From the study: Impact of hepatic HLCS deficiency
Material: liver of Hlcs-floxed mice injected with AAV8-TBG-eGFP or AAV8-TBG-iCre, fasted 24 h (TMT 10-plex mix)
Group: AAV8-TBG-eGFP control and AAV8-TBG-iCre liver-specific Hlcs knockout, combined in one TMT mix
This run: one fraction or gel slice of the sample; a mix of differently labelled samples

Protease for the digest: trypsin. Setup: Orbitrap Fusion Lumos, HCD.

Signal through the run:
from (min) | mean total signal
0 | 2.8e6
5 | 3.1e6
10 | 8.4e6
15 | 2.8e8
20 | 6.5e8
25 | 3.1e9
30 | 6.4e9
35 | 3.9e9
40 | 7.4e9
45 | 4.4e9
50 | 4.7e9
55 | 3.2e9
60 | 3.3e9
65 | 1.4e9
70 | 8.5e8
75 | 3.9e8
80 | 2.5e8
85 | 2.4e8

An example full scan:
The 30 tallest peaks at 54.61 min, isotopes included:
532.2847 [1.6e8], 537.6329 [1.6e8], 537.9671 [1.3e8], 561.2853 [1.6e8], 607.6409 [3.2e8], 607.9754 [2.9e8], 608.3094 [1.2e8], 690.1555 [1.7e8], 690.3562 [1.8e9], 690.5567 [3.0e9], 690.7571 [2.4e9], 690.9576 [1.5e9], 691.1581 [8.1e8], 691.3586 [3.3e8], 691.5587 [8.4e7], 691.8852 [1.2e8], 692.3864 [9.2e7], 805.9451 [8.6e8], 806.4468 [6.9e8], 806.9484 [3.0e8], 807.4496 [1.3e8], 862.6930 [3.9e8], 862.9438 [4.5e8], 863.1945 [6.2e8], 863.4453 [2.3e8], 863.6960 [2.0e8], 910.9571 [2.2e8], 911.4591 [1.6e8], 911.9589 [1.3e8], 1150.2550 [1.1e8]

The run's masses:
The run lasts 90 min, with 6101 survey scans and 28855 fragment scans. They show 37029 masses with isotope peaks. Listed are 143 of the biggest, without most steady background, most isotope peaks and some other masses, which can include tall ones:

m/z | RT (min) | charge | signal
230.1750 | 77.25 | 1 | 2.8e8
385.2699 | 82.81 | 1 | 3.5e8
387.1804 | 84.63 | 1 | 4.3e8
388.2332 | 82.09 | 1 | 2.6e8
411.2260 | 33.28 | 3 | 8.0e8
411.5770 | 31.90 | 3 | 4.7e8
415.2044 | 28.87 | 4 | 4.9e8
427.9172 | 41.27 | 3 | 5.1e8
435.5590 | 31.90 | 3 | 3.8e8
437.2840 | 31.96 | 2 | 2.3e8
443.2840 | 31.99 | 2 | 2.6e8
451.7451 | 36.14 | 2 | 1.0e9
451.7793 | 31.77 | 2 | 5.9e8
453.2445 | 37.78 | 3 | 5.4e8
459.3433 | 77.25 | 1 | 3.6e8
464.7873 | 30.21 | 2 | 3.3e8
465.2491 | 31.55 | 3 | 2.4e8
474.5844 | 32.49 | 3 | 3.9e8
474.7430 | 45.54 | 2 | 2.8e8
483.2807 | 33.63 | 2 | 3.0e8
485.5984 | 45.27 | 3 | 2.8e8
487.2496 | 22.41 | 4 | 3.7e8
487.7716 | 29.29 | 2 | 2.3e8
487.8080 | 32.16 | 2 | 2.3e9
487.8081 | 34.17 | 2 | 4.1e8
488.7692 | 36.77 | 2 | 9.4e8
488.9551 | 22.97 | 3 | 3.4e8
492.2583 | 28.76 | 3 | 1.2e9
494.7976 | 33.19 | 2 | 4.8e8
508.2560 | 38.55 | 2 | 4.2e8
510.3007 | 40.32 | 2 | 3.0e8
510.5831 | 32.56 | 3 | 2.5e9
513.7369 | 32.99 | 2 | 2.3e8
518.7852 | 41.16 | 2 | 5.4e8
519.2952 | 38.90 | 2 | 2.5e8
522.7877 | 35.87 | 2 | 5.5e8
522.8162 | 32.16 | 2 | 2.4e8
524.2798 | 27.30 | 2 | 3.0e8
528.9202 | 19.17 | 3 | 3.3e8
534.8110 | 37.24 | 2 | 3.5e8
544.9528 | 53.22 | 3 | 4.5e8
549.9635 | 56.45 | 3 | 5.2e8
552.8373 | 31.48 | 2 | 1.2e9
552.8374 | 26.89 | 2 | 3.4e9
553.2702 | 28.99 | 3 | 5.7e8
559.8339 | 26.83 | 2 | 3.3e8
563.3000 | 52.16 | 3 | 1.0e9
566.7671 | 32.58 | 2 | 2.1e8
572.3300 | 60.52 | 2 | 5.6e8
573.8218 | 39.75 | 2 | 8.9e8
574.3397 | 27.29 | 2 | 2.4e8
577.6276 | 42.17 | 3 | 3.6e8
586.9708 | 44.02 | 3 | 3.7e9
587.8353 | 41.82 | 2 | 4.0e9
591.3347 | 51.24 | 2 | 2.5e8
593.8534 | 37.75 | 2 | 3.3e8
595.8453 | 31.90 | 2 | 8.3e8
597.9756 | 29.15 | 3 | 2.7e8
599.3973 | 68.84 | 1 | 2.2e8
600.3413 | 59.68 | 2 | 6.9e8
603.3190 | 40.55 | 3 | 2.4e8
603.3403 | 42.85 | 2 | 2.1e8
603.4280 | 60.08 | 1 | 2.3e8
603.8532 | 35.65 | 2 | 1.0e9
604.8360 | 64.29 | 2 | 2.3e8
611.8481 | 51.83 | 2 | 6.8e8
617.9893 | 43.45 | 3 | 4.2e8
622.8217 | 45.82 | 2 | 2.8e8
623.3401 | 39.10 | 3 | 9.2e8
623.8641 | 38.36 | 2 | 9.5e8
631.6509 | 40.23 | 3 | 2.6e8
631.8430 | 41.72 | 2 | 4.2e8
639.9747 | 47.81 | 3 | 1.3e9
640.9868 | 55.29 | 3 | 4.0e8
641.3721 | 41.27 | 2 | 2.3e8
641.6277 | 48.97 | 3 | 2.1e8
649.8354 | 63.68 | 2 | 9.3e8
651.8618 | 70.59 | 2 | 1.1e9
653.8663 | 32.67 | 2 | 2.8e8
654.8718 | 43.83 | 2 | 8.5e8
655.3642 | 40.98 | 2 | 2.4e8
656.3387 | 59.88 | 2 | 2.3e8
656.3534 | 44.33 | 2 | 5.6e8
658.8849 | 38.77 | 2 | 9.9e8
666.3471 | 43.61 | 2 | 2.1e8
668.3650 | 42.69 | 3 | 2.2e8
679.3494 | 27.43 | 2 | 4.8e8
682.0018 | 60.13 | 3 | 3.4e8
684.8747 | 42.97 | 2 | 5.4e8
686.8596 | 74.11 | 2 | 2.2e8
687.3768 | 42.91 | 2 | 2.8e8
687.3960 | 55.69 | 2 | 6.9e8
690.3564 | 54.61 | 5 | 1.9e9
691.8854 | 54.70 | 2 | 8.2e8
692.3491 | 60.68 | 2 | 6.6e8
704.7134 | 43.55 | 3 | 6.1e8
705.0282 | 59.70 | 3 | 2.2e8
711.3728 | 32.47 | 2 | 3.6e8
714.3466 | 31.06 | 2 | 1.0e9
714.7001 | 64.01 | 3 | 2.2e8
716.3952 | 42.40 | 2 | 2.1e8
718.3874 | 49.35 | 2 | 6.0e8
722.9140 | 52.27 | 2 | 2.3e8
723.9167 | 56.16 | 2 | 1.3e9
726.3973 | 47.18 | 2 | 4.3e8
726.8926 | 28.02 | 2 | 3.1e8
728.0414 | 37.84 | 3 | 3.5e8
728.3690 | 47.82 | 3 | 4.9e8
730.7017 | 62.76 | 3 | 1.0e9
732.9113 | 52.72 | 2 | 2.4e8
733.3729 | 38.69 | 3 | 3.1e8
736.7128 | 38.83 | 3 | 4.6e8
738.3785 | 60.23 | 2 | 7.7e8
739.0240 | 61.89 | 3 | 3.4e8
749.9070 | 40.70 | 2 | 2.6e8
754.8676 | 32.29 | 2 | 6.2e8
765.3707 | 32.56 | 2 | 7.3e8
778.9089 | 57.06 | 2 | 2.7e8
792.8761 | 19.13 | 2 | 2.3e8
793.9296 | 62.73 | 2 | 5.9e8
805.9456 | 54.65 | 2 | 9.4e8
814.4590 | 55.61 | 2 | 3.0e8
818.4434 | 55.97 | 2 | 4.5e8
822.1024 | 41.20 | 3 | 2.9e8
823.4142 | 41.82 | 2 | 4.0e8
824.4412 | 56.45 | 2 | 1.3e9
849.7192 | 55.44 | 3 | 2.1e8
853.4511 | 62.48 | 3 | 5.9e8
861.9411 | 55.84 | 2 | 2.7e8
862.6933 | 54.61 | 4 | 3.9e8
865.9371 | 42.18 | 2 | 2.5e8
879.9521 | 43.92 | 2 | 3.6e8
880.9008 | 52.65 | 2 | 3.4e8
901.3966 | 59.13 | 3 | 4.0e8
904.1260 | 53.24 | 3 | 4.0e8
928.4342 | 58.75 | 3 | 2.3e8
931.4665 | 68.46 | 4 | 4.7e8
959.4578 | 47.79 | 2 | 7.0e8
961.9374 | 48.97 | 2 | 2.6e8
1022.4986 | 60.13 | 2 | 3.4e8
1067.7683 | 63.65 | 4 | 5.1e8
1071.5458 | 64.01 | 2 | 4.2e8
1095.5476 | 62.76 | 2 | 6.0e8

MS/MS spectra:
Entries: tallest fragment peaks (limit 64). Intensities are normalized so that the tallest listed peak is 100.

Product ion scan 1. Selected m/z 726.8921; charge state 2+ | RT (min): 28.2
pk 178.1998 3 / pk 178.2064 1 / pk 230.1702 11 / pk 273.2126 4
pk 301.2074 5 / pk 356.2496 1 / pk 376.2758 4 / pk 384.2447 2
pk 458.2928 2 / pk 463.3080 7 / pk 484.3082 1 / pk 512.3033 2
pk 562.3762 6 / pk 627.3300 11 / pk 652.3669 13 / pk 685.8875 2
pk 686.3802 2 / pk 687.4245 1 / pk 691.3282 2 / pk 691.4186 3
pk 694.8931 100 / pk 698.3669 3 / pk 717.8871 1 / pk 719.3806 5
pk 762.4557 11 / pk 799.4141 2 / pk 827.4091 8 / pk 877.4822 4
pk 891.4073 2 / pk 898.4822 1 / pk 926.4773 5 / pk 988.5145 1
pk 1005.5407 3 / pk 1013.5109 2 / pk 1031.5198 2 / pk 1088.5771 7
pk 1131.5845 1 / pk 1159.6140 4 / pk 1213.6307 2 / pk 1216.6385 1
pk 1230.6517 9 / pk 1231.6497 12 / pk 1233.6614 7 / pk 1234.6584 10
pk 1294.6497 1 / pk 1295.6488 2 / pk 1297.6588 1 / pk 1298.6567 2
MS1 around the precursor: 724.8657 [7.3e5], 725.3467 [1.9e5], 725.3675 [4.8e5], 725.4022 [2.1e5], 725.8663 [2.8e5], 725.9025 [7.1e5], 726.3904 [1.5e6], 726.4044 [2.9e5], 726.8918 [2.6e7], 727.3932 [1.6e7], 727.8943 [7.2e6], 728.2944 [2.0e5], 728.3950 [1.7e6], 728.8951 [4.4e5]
Interpretation: [+229.1629]-AM[+15.9949]QDAEVSK[+229.1629]
How sure: 99%
Marked peaks: 376.2758 = y1+, 463.3080 = y2+, 562.3762 = y3+, 691.4186 = y4+, 762.4557 = y5+, 877.4822 = y6+, 1005.5407 = y7+, 301.2074 = b1+, 691.3282 = b4+, 891.4073 = b6+, 988.5145 = y7-NH3+, 1088.5771 = y8-CH4SO+, 384.2447 = b2-CH4SO+, 512.3033 = b3-CH4SO+, 627.3300 = b4-CH4SO+, 698.3669 = b5-CH4SO+, 827.4091 = b6-CH4SO+, 926.4773 = b7-CH4SO+, 1013.5109 = b8-CH4SO+, 273.2126 = a1+, 694.8931 = prec-CH4SO++, 717.8871 = prec-H2O++, 230.1702 = whole tag

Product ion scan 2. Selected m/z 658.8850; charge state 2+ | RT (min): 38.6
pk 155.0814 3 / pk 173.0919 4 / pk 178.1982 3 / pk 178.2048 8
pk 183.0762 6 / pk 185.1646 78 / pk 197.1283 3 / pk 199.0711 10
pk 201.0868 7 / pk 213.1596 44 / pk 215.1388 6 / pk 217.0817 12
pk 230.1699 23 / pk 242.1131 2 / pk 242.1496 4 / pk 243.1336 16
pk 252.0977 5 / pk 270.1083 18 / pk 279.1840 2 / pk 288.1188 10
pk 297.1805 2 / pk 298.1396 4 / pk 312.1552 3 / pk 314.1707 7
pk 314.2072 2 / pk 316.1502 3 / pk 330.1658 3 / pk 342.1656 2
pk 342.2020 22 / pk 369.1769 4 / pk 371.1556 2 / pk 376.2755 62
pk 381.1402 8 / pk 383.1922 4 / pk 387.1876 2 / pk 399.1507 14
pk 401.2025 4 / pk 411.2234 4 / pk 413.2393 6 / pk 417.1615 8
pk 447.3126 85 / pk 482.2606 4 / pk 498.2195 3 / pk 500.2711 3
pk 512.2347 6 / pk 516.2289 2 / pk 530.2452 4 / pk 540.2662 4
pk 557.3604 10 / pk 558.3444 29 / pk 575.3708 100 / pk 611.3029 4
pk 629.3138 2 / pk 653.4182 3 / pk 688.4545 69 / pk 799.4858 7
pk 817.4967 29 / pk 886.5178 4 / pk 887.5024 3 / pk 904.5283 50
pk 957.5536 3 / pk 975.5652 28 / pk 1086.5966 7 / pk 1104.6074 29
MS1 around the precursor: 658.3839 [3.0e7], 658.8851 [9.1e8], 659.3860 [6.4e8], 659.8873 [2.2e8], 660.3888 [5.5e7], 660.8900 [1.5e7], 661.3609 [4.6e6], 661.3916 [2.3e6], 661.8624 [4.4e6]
Interpretation: VIEASEIQAK[+229.1629]
How sure: 99%
Marked peaks: 376.2755 = y1+, 447.3126 = y2+, 575.3708 = y3+, 688.4545 = y4+, 817.4967 = y5+, 904.5283 = y6+, 975.5652 = y7+, 1104.6074 = y8+, 213.1596 = b2+, 342.2020 = b3+, 413.2393 = b4+, 500.2711 = b5+, 629.3138 = b6+, 557.3604 = y3-H2O+, 558.3444 = y3-NH3+, 799.4858 = y5-H2O+, 886.5178 = y6-H2O+, 887.5024 = y6-NH3+, 957.5536 = y7-H2O+, 1086.5966 = y8-H2O+, 482.2606 = b5-H2O+, 611.3029 = b6-H2O+, 185.1646 = a2+, 314.2072 = a3+, 173.0919 = EA-CO internal, 183.0762 = EA-H2O internal, 199.0711 = SE-H2O internal, 201.0868 = EA internal, 215.1388 = IE-CO internal, 217.0817 = SE internal, 242.1496 = IQ internal, 243.1336 = IE internal, 270.1083 = EAS-H2O internal, 288.1188 = EAS internal, 312.1552 = SEI-H2O internal, 314.1707 = IEA internal, 330.1658 = SEI internal, 401.2025 = IEAS internal, 417.1615 = EASE internal, 230.1699 = whole tag

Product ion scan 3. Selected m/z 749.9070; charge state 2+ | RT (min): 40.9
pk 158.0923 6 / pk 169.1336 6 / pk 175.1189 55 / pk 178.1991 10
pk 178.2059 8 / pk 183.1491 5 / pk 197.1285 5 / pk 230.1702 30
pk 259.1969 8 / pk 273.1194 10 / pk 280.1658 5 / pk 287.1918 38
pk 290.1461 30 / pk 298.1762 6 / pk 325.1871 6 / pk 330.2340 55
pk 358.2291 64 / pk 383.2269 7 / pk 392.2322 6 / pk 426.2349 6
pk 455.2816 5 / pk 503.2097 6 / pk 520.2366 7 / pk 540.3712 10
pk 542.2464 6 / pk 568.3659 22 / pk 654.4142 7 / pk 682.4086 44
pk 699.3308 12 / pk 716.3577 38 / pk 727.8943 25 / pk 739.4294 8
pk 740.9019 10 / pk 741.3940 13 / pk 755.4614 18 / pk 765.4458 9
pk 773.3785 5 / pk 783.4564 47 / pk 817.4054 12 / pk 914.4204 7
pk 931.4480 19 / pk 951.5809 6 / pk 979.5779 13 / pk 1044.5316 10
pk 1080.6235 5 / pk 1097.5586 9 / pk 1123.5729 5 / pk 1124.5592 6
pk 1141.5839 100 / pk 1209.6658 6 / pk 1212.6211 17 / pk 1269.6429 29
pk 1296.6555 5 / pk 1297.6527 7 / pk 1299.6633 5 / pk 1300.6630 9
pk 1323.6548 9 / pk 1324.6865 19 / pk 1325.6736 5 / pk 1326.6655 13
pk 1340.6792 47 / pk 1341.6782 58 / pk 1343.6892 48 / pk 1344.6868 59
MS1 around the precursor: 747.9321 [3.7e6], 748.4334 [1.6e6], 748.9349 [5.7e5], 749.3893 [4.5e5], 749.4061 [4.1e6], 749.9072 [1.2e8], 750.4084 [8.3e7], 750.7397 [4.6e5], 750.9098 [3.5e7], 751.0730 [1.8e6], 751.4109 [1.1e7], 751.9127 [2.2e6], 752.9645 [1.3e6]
Interpretation: [+229.1629]-GAPLNTPVTEDR
How sure: 99%
Marked peaks: 175.1189 = y1+, 290.1461 = y2+, 520.2366 = y4+, 716.3577 = y6+, 817.4054 = y7+, 931.4480 = y8+, 1044.5316 = y9+, 1141.5839 = y10+, 1212.6211 = y11+, 287.1918 = b1+, 358.2291 = b2+, 455.2816 = b3+, 568.3659 = b4+, 682.4086 = b5+, 783.4564 = b6+, 979.5779 = b8+, 1080.6235 = b9+, 1209.6658 = b10+, 1324.6865 = b11+, 158.0923 = y1-NH3+, 273.1194 = y2-NH3+, 503.2097 = y4-NH3+, 699.3308 = y6-NH3+, 914.4204 = y8-NH3+, 1123.5729 = y10-H2O+, 1124.5592 = y10-NH3+, 765.4458 = b6-H2O+, 259.1969 = a1+, 330.2340 = a2+, 540.3712 = a4+, 654.4142 = a5+, 755.4614 = a6+, 951.5809 = a8+, 740.9019 = prec-H2O++, 741.3940 = prec-NH3++, 169.1336 = PV-CO internal, 197.1285 = PV internal, 280.1658 = TPV-H2O internal, 298.1762 = TPV internal, 325.1871 = PLN internal, 426.2349 = PLNT internal, 542.2464 = PVTED internal, 230.1702 = whole tag

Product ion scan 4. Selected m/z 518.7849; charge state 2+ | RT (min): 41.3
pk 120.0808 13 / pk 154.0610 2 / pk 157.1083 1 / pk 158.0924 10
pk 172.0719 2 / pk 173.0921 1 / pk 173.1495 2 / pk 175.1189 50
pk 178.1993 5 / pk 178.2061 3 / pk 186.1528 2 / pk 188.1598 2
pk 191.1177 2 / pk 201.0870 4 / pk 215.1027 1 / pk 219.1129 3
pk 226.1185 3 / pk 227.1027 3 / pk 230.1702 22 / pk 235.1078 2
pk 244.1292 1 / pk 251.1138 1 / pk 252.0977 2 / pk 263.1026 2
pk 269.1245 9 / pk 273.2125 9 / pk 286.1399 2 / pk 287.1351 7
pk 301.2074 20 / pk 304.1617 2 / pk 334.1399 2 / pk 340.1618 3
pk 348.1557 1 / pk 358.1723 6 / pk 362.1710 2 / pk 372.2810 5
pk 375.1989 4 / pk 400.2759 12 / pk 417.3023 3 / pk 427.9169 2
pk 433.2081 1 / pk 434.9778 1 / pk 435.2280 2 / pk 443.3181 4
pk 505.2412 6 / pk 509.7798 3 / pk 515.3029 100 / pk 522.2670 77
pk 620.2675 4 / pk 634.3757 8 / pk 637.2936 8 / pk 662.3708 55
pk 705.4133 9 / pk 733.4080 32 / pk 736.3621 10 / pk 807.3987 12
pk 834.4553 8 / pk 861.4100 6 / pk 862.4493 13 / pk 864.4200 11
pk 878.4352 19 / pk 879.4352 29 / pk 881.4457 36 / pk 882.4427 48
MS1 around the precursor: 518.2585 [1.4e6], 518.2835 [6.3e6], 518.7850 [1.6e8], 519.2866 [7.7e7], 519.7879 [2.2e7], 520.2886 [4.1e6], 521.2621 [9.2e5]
Interpretation: [+229.1629]-AVDFAER
How sure: 99%
Marked peaks: 175.1189 = y1+, 304.1617 = y2+, 375.1989 = y3+, 522.2670 = y4+, 637.2936 = y5+, 736.3621 = y6+, 301.2074 = b1+, 400.2759 = b2+, 515.3029 = b3+, 662.3708 = b4+, 733.4080 = b5+, 862.4493 = b6+, 157.1083 = y1-H2O+, 158.0924 = y1-NH3+, 287.1351 = y2-NH3+, 358.1723 = y3-NH3+, 505.2412 = y4-NH3+, 620.2675 = y5-NH3+, 273.2125 = a1+, 372.2810 = a2+, 634.3757 = a4+, 705.4133 = a5+, 834.4553 = a6+, 509.7798 = prec-H2O++, 173.0921 = AE-CO internal, 191.1177 = FA-CO internal, 201.0870 = AE internal, 215.1027 = VD internal, 219.1129 = FA internal, 235.1078 = DF-CO internal, 263.1026 = DF internal, 334.1399 = DFA internal, 348.1557 = FAE internal, 362.1710 = VDF internal, 433.2081 = VDFA internal, 120.0808 = imm(F), 230.1702 = whole tag

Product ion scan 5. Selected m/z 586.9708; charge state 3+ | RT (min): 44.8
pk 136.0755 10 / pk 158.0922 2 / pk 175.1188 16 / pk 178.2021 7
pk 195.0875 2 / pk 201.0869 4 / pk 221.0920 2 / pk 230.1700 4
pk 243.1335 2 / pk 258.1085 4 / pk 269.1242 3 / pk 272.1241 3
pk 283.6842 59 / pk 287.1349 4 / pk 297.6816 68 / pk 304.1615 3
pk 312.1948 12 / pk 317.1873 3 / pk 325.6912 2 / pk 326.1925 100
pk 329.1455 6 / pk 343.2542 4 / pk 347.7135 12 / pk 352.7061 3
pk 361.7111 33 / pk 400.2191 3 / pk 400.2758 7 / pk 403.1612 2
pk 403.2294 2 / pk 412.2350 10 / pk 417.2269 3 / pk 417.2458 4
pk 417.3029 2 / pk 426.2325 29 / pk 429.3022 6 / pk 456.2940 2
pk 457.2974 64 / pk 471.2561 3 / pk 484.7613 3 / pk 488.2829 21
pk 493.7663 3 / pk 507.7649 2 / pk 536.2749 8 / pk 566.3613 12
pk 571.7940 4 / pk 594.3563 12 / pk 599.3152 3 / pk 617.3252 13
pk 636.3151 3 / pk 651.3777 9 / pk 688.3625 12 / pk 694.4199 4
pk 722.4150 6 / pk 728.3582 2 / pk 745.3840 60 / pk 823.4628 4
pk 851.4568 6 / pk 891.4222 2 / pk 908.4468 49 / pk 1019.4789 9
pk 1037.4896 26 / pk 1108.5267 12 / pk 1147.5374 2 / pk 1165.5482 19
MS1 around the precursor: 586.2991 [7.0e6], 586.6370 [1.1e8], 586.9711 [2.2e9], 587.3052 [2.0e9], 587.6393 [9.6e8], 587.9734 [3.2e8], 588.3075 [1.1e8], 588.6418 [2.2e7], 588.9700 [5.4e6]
Interpretation: [+229.1629]-IGGHGAEYGAEALER
How sure: 99%
Marked peaks: 175.1188 = y1+, 304.1615 = y2+, 417.2458 = y3+, 488.2829 = y4+, 617.3252 = y5+, 688.3625 = y6+, 745.3840 = y7+, 908.4468 = y8+, 1037.4896 = y9+, 1108.5267 = y10+, 1165.5482 = y11+, 343.2542 = b1+, 400.2758 = b2+, 457.2974 = b3+, 594.3563 = b4+, 297.6816 = b4++, 651.3777 = b5+, 326.1925 = b5++, 722.4150 = b6+, 361.7111 = b6++, 851.4568 = b7+, 426.2325 = b7++, 507.7649 = b8++, 536.2749 = b9++, 571.7940 = b10++, 636.3151 = b11++, 158.0922 = y1-NH3+, 287.1349 = y2-NH3+, 400.2191 = y3-NH3+, 471.2561 = y4-NH3+, 599.3152 = y5-H2O+, 728.3582 = y7-NH3+, 891.4222 = y8-NH3+, 1019.4789 = y9-H2O+, 1147.5374 = y11-H2O+, 317.1873 = b5-H2O++, 352.7061 = b6-H2O++, 417.2269 = b7-H2O++, 429.3022 = a3+, 566.3613 = a4+, 694.4199 = a6+, 823.4628 = a7+, 195.0875 = GH internal, 201.0869 = AE internal, 221.0920 = YG internal, 243.1335 = LE internal, 258.1085 = GAE internal, 272.1241 = AEA internal, 329.1455 = GAEA internal, 136.0755 = imm(Y), 230.1700 = whole tag

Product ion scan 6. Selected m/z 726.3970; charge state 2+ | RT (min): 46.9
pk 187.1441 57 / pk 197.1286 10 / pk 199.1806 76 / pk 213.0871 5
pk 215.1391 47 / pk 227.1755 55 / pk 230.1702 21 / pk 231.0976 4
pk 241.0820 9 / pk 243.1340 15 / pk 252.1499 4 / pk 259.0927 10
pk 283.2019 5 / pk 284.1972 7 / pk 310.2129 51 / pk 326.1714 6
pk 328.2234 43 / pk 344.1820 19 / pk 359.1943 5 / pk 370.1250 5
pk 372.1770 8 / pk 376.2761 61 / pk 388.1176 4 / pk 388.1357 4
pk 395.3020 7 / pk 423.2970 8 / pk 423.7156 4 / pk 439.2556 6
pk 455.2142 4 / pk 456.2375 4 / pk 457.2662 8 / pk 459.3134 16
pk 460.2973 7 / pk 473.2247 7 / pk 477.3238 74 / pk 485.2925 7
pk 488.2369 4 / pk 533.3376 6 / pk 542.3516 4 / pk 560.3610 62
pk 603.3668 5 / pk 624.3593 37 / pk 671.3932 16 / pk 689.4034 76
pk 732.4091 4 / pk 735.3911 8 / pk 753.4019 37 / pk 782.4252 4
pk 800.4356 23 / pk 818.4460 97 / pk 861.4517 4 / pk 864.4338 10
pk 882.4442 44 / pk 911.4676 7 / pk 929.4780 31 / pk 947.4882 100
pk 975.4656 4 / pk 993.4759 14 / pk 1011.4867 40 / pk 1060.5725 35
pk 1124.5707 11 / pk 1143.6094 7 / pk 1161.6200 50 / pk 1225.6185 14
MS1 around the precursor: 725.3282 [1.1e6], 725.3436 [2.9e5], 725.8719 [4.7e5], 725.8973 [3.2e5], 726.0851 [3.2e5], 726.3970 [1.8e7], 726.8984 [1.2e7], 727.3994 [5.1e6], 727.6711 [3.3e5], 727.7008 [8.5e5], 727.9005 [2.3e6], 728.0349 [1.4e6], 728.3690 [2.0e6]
Interpretation: LITLEEEM[+15.9949]TK[+229.1629]
How sure: 99%
Marked peaks: 376.2761 = y1+, 477.3238 = y2+, 624.3593 = y3+, 753.4019 = y4+, 882.4442 = y5+, 1011.4867 = y6+, 1124.5707 = y7+, 1225.6185 = y8+, 227.1755 = b2+, 328.2234 = b3+, 975.4656 = b8+, 459.3134 = y2-H2O+, 460.2973 = y2-NH3+, 560.3610 = y3-CH4SO+, 689.4034 = y4-CH4SO+, 735.3911 = y4-H2O+, 818.4460 = y5-CH4SO+, 864.4338 = y5-H2O+, 947.4882 = y6-CH4SO+, 993.4759 = y6-H2O+, 1060.5725 = y7-CH4SO+, 1161.6200 = y8-CH4SO+, 310.2129 = b3-H2O+, 423.2970 = b4-H2O+, 911.4676 = b8-CH4SO+, 199.1806 = a2+, 187.1441 = IT-CO internal, 197.1286 = IT-H2O internal, 215.1391 = IT internal, 231.0976 = EE-CO internal, 241.0820 = EE-H2O internal, 243.1340 = LE internal, 259.0927 = EE internal, 326.1714 = TLE-H2O internal, 344.1820 = TLE internal, 370.1250 = EEE-H2O internal, 372.1770 = LEE internal, 388.1357 = EEE internal, 457.2662 = ITLE internal, 473.2247 = TLEE internal, 230.1702 = whole tag

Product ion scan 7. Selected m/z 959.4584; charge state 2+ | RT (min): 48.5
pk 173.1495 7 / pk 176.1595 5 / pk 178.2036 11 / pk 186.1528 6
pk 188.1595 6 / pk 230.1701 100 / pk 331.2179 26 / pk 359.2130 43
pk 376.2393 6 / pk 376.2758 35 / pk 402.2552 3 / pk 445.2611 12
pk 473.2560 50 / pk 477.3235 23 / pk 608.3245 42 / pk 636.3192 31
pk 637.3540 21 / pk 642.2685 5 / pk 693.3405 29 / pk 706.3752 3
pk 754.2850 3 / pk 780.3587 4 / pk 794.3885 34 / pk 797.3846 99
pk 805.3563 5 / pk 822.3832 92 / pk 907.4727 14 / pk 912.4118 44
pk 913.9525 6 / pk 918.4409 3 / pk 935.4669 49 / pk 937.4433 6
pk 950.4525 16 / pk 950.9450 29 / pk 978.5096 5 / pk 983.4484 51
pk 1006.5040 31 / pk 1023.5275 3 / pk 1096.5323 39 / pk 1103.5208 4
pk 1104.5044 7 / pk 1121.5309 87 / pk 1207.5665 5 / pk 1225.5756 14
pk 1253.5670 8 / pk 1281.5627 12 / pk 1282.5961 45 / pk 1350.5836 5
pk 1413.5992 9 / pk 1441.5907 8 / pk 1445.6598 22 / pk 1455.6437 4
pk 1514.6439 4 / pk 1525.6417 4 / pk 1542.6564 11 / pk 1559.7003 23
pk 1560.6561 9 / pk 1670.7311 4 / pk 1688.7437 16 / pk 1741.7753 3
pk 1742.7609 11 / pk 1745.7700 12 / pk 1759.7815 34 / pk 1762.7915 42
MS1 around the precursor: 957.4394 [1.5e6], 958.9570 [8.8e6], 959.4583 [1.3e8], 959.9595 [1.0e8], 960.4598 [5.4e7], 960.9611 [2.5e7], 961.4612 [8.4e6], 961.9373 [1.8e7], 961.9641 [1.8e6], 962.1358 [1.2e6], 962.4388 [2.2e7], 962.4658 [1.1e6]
Interpretation: [+229.1629]-ENYGELADC[+57.0215]C[+57.0215]TK[+229.1629]
How sure: 99%
Marked peaks: 376.2758 = y1+, 477.3235 = y2+, 637.3540 = y3+, 797.3846 = y4+, 912.4118 = y5+, 983.4484 = y6+, 1096.5323 = y7+, 1225.5756 = y8+, 1282.5961 = y9+, 1445.6598 = y10+, 1559.7003 = y11+, 780.3587 = y11++, 359.2130 = b1+, 473.2560 = b2+, 636.3192 = b3+, 693.3405 = b4+, 822.3832 = b5+, 935.4669 = b6+, 1006.5040 = b7+, 1121.5309 = b8+, 1281.5627 = b9+, 1441.5907 = b10+, 1207.5665 = y8-H2O+, 805.3563 = b5-NH3+, 918.4409 = b6-NH3+, 1103.5208 = b8-H2O+, 1104.5044 = b8-NH3+, 331.2179 = a1+, 445.2611 = a2+, 608.3245 = a3+, 794.3885 = a5+, 907.4727 = a6+, 978.5096 = a7+, 1253.5670 = a9+, 1413.5992 = a10+, 950.4525 = prec-H2O++, 950.9450 = prec-NH3++, 230.1701 = whole tag

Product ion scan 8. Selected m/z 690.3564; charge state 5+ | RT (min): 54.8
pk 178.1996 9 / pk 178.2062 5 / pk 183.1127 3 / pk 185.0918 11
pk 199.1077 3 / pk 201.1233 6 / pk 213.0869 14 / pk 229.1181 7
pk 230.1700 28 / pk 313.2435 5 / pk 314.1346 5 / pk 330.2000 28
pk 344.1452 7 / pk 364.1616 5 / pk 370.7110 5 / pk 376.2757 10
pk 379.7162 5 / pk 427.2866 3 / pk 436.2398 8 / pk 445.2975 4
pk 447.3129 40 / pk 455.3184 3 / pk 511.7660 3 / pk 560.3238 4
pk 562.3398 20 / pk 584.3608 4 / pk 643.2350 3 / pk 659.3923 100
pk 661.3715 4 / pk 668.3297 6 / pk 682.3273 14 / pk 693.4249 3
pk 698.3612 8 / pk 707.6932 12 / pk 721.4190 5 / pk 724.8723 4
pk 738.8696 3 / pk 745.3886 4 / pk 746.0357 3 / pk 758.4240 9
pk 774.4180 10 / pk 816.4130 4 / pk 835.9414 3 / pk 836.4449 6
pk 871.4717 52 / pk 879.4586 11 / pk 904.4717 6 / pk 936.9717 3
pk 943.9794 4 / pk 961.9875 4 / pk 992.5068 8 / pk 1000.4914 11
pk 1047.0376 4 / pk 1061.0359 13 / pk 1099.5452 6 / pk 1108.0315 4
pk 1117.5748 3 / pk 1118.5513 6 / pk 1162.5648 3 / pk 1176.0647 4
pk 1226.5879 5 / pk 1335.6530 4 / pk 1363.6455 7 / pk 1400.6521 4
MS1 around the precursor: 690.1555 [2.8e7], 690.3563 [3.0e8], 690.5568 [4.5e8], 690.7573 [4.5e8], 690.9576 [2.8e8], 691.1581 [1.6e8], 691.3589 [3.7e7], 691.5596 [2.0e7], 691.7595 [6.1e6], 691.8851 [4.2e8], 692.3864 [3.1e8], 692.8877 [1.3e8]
Interpretation: IDDPTDSK[+229.1629]PEDWDK[+229.1629]PEHIPDPDAK[+229.1629]
How sure: 90%
Marked peaks: 376.2757 = y1+, 447.3129 = y2+, 562.3398 = y3+, 659.3923 = y4+, 330.2000 = y4++, 774.4180 = y5+, 871.4717 = y6+, 436.2398 = y6++, 229.1181 = b2+, 344.1452 = b3+, 1099.5452 = b15++, 201.1233 = a2+, 185.0918 = DP-CO internal, 199.1077 = PT internal, 213.0869 = DP internal, 314.1346 = DPT internal, 364.1616 = PEH internal, 427.2866 = SK[+229.1629]-H2O internal, 445.2975 = SK[+229.1629] internal, 455.3184 = K[+229.1629]P internal, 560.3238 = DSK[+229.1629] internal, 584.3608 = K[+229.1629]PE internal, 643.2350 = PEDWD internal, 661.3715 = TDSK[+229.1629] internal, 721.4190 = K[+229.1629]PEH internal, 758.4240 = PTDSK[+229.1629] internal, 1000.4914 = PEDWDK[+229.1629] internal, 230.1700 = whole tag

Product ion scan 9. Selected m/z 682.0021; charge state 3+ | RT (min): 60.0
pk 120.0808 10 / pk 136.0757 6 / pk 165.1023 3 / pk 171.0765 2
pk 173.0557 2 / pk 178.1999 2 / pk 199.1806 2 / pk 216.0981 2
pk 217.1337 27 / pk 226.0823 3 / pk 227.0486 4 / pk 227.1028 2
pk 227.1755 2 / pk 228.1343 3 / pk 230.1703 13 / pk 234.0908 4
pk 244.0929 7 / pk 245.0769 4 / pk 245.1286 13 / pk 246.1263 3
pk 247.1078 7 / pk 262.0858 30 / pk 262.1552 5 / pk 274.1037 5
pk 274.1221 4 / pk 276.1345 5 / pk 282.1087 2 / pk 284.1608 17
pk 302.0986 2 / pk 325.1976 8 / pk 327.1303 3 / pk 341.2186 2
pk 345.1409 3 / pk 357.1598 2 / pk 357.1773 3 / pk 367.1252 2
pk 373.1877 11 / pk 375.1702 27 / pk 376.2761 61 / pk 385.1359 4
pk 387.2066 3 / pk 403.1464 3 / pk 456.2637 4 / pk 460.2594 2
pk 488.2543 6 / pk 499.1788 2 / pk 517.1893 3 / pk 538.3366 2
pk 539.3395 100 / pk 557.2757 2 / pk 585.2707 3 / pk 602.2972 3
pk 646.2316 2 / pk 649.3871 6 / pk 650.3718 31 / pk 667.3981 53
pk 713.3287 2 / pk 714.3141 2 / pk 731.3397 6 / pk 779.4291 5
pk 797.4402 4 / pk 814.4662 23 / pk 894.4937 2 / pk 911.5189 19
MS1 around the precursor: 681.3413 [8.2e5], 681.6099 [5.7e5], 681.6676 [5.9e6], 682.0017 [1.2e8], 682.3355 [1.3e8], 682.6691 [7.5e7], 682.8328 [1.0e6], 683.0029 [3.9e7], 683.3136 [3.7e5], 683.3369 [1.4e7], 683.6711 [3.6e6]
Interpretation: TC[+57.0215]LLNETGDEPFQYK[+229.1629]
How sure: 99%
Marked peaks: 376.2761 = y1+, 539.3395 = y2+, 667.3981 = y3+, 814.4662 = y4+, 911.5189 = y5+, 456.2637 = y5++, 262.0858 = b2+, 375.1702 = b3+, 488.2543 = b4+, 602.2972 = b5+, 731.3397 = b6+, 649.3871 = y3-H2O+, 650.3718 = y3-NH3+, 797.4402 = y4-NH3+, 894.4937 = y5-NH3+, 357.1598 = b3-H2O+, 585.2707 = b5-NH3+, 713.3287 = b6-H2O+, 714.3141 = b6-NH3+, 234.0908 = a2+, 460.2594 = a4+, 173.0557 = GD internal, 199.1806 = LL-CO internal, 216.0981 = NE-CO internal, 217.1337 = PF-CO internal, 226.0823 = NE-H2O internal, 227.1028 = EP internal, 227.1755 = LL internal, 228.1343 = LN internal, 244.0929 = NE internal, 245.0769 = DE internal, 245.1286 = PF internal, 246.1263 = C[+57.0215]L-CO internal, 274.1037 = TGD internal, 274.1221 = C[+57.0215]L internal, 276.1345 = FQ internal, 302.0986 = GDE internal, 327.1303 = NET-H2O internal, 341.2186 = LLN internal, 345.1409 = NET internal, 357.1773 = LNE internal, 373.1877 = PFQ internal, 387.2066 = C[+57.0215]LL internal, 403.1464 = ETGD internal, 120.0808 = imm(F), 136.0757 = imm(Y), 230.1703 = whole tag

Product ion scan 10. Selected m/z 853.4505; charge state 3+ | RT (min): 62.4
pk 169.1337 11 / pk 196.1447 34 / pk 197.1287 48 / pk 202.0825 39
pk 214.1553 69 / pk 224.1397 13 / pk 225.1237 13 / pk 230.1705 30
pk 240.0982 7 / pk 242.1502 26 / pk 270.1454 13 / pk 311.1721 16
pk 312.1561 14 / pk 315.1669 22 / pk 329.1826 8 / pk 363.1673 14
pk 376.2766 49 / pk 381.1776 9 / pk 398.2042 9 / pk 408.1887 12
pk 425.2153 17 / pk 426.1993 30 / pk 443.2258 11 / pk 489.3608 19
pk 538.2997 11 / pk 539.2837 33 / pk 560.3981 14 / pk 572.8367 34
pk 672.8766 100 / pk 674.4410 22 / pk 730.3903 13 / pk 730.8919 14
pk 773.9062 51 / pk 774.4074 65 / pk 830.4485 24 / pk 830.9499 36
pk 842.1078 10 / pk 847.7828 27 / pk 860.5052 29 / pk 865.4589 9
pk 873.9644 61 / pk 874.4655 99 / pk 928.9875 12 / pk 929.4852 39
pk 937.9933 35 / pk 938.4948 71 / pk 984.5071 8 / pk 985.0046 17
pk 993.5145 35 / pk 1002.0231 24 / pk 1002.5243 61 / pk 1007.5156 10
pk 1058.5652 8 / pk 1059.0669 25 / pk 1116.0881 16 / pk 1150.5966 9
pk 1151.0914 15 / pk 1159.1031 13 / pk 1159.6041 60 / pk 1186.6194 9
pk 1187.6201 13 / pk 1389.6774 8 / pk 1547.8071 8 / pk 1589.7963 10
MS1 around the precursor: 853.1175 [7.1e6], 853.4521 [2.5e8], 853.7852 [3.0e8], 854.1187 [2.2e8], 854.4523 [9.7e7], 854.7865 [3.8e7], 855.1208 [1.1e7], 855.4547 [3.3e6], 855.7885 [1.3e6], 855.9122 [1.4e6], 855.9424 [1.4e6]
Interpretation: QISNLQQSISDAEQRGENALK[+229.1629]
How sure: 99%
Marked peaks: 376.2766 = y1+, 489.3608 = y2+, 560.3981 = y3+, 674.4410 = y4+, 860.5052 = y6+, 572.8367 = y8++, 672.8766 = y10++, 730.3903 = y11++, 773.9062 = y12++, 830.4485 = y13++, 873.9644 = y14++, 937.9933 = y15++, 1002.0231 = y16++, 1058.5652 = y17++, 1159.1031 = y19++, 242.1502 = b2+, 329.1826 = b3+, 443.2258 = b4+, 865.4589 = y14-NH3++, 928.9875 = y15-H2O++, 929.4852 = y15-NH3++, 993.5145 = y16-NH3++, 1150.5966 = y19-NH3++, 224.1397 = b2-H2O+, 225.1237 = b2-NH3+, 311.1721 = b3-H2O+, 312.1561 = b3-NH3+, 425.2153 = b4-H2O+, 426.1993 = b4-NH3+, 538.2997 = b5-H2O+, 539.2837 = b5-NH3+, 214.1553 = a2+, 847.7828 = prec-NH3+++, 202.0825 = SN internal, 315.1669 = ISN internal, 230.1705 = whole tag, 730.8919 = y11++ 13C, 774.4074 = y12++ 13C, 830.9499 = y13++ 13C, 874.4655 = y14++ 13C, 938.4948 = y15++ 13C, 1151.0914 = y19-NH3++ 13C

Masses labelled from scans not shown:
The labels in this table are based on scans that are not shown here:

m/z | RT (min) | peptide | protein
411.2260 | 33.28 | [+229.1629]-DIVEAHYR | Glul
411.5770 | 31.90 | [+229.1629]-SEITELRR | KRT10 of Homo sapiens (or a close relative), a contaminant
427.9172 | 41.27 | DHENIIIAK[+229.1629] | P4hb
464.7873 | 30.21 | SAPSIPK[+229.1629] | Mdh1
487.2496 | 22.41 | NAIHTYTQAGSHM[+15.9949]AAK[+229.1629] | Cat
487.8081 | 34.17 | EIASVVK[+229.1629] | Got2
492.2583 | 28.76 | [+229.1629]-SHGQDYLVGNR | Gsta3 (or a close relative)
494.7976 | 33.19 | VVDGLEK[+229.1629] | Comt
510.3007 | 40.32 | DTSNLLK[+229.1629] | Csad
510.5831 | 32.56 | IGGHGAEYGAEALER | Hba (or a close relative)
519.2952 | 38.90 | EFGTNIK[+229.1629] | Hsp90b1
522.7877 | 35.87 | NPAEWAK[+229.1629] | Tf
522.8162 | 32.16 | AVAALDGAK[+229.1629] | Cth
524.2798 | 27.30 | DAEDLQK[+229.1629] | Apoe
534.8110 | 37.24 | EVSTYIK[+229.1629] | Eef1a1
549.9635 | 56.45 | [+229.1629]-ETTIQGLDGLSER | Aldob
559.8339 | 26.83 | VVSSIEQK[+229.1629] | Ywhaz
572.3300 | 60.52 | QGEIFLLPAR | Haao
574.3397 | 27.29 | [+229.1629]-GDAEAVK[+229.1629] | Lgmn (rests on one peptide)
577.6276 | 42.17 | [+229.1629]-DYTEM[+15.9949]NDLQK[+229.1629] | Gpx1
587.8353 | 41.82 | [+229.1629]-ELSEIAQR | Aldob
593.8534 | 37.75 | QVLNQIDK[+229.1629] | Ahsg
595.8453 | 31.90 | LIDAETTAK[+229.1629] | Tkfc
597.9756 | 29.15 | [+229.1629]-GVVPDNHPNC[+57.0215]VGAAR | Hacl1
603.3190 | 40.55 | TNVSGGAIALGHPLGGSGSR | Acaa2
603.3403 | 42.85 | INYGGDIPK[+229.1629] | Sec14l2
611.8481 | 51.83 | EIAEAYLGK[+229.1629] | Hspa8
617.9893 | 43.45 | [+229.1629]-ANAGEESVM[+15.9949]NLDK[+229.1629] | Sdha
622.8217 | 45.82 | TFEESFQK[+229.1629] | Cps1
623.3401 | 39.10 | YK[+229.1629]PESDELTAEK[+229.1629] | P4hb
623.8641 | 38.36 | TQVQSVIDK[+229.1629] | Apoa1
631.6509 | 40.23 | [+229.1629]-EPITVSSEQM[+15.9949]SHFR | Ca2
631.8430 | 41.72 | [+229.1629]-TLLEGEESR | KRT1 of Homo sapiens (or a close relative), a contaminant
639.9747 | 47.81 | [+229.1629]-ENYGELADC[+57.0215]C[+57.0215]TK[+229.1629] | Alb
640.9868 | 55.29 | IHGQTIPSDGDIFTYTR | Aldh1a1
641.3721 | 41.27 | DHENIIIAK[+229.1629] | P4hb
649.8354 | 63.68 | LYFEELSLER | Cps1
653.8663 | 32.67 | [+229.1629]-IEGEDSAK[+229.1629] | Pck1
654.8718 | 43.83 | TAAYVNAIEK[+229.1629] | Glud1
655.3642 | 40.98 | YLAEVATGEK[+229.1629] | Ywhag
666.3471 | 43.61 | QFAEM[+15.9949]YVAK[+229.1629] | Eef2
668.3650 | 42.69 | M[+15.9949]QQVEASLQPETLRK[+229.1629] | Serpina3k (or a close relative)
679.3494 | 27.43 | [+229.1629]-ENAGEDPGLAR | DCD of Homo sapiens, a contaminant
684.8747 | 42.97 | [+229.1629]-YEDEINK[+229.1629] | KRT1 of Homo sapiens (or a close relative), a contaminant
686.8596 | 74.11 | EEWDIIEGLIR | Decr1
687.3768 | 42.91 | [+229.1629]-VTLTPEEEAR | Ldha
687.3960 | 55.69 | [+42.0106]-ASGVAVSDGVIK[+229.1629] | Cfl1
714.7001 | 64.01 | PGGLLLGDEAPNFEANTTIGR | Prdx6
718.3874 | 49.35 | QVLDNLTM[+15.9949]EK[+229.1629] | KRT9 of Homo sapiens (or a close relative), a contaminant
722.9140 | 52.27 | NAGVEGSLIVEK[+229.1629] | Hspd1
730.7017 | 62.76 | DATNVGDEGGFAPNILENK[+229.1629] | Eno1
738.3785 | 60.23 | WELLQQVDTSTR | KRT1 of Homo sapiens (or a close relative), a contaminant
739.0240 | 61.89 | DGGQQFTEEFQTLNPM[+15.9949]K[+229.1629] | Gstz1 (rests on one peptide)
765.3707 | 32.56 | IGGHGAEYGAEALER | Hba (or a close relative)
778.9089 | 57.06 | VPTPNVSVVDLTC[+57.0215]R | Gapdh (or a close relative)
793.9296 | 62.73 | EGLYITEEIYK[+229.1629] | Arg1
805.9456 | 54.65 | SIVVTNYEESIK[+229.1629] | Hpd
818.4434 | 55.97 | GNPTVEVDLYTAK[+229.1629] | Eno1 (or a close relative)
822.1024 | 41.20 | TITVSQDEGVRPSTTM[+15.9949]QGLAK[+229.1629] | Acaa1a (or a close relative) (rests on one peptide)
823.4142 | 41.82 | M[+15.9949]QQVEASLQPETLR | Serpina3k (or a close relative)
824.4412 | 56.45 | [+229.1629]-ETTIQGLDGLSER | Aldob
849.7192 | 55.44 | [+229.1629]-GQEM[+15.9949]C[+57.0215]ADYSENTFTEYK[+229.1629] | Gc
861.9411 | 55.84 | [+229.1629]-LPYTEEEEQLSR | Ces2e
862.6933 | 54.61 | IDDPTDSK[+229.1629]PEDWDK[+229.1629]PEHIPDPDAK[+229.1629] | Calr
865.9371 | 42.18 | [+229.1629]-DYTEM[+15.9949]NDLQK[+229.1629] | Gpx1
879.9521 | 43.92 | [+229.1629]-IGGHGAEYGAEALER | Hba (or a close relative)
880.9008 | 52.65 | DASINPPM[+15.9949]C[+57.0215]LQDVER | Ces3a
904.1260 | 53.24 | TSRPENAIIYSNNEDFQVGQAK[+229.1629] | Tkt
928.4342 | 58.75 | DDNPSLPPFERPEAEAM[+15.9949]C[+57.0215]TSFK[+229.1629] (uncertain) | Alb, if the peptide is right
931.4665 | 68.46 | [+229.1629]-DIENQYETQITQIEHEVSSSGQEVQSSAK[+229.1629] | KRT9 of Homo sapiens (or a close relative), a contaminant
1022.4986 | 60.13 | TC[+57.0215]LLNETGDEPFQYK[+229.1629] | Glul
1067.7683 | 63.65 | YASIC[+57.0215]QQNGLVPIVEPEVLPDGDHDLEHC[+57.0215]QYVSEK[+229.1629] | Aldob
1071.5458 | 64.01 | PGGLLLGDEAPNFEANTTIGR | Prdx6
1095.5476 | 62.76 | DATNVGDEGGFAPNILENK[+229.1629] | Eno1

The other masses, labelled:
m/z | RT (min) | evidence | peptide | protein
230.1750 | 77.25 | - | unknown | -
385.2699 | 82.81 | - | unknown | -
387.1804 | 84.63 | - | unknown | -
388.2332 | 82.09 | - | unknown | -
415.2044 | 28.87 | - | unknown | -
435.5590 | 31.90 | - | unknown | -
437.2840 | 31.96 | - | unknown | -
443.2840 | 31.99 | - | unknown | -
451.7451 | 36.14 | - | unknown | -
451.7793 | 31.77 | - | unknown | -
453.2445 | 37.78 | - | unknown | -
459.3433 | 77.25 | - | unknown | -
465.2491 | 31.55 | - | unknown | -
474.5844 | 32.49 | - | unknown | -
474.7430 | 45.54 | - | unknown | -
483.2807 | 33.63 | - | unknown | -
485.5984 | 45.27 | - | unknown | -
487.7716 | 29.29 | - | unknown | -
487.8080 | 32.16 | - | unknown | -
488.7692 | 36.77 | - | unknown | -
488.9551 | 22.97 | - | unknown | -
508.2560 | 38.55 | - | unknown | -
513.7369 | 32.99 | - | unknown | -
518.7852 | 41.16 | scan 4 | [+229.1629]-AVDFAER | Rpl8
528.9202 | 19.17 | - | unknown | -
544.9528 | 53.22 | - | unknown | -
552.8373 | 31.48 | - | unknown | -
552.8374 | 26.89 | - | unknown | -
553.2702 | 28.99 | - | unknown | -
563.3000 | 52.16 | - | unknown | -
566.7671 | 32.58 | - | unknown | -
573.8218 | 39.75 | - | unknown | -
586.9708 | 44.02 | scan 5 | [+229.1629]-IGGHGAEYGAEALER | Hba (or a close relative)
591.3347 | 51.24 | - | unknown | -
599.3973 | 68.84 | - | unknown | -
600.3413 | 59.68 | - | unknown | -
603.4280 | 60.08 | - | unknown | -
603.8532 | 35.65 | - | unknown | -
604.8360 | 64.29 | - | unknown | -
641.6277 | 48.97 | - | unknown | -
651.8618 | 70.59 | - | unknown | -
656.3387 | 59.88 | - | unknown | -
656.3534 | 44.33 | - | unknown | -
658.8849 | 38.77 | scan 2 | VIEASEIQAK[+229.1629] | Selenbp2 (or a close relative)
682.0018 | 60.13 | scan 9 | TC[+57.0215]LLNETGDEPFQYK[+229.1629] | Glul
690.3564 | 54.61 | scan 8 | IDDPTDSK[+229.1629]PEDWDK[+229.1629]PEHIPDPDAK[+229.1629] | Calr
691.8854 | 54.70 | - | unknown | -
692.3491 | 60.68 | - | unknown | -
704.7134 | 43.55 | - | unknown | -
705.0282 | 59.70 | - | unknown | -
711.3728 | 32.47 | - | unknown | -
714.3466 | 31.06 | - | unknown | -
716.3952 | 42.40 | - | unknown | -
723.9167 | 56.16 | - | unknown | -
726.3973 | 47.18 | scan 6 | LITLEEEM[+15.9949]TK[+229.1629] | P4hb
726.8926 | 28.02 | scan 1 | [+229.1629]-AM[+15.9949]QDAEVSK[+229.1629] | Hspa9
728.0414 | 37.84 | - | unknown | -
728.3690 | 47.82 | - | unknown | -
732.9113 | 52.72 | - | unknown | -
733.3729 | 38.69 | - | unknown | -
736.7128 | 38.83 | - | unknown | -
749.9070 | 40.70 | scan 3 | [+229.1629]-GAPLNTPVTEDR | Etfdh
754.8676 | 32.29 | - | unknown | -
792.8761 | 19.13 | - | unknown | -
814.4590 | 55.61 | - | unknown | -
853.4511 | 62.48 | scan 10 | QISNLQQSISDAEQRGENALK[+229.1629] | KRT1 of Homo sapiens (or a close relative), a contaminant
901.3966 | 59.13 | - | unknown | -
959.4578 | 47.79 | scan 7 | [+229.1629]-ENYGELADC[+57.0215]C[+57.0215]TK[+229.1629] | Alb
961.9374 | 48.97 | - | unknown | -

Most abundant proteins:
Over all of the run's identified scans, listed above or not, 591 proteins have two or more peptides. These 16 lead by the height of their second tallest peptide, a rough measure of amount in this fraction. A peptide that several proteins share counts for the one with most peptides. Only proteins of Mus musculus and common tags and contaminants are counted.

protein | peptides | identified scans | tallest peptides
Fructose-bisphosphate aldolase B (Aldob, Q91Y97) | 12 | 50 | 4.0e9 1.3e9 5.1e8
Keratin, type II cytoskeletal 1 (KRT1, P04264, Homo sapiens), a common contaminant | 15 | 54 | 7.7e8 5.9e8 5.4e8
Protein disulfide-isomerase (P4hb, P09103) | 8 | 37 | 9.2e8 5.1e8 4.3e8
Keratin, type I cytoskeletal 9 (KRT9, P35527, Homo sapiens), a common contaminant | 12 | 212 | 6.0e8 4.7e8 1.2e8
Alpha-enolase (Eno1, P17182) | 6 | 48 | 1.0e9 4.5e8 7.1e6
Glutamine synthetase (Glul, P15105) | 6 | 34 | 8.0e8 3.4e8 1.0e8
Carbamoyl-phosphate synthase [ammonia], mitochondrial (Cps1, Q8C196) | 24 | 58 | 9.3e8 2.8e8 8.9e7
Albumin (Alb, P07724) | 16 | 59 | 1.3e9 2.3e8 4.0e7
Serine protease inhibitor A3K (Serpina3k, P07759) (or a close relative) | 2 | 13 | 4.0e8 2.2e8
Keratin, type I cytoskeletal 10 (KRT10, P13645, Homo sapiens), a common contaminant | 7 | 22 | 4.7e8 2.0e8 1.5e8
Triokinase/FMN cyclase (Tkfc, Q8VC30) | 6 | 48 | 8.3e8 1.8e8 2.3e7
Cofilin-1 (Cfl1, P18760) | 3 | 11 | 6.9e8 1.8e8 7.8e7
Flavin-containing monooxygenase 5 (Fmo5, P97872) | 5 | 21 | 1.9e8 1.7e8 3.6e7
Aldehyde dehydrogenase 1A1 (Aldh1a1, P24549) | 3 | 11 | 4.0e8 1.6e8 3.6e6
Elongation factor 2 (Eef2, P58252) | 4 | 9 | 2.1e8 1.6e8 2.6e7
3-ketoacyl-CoA thiolase, mitochondrial (Acaa2, Q8BWT1) | 5 | 125 | 2.4e8 1.5e8 1.2e8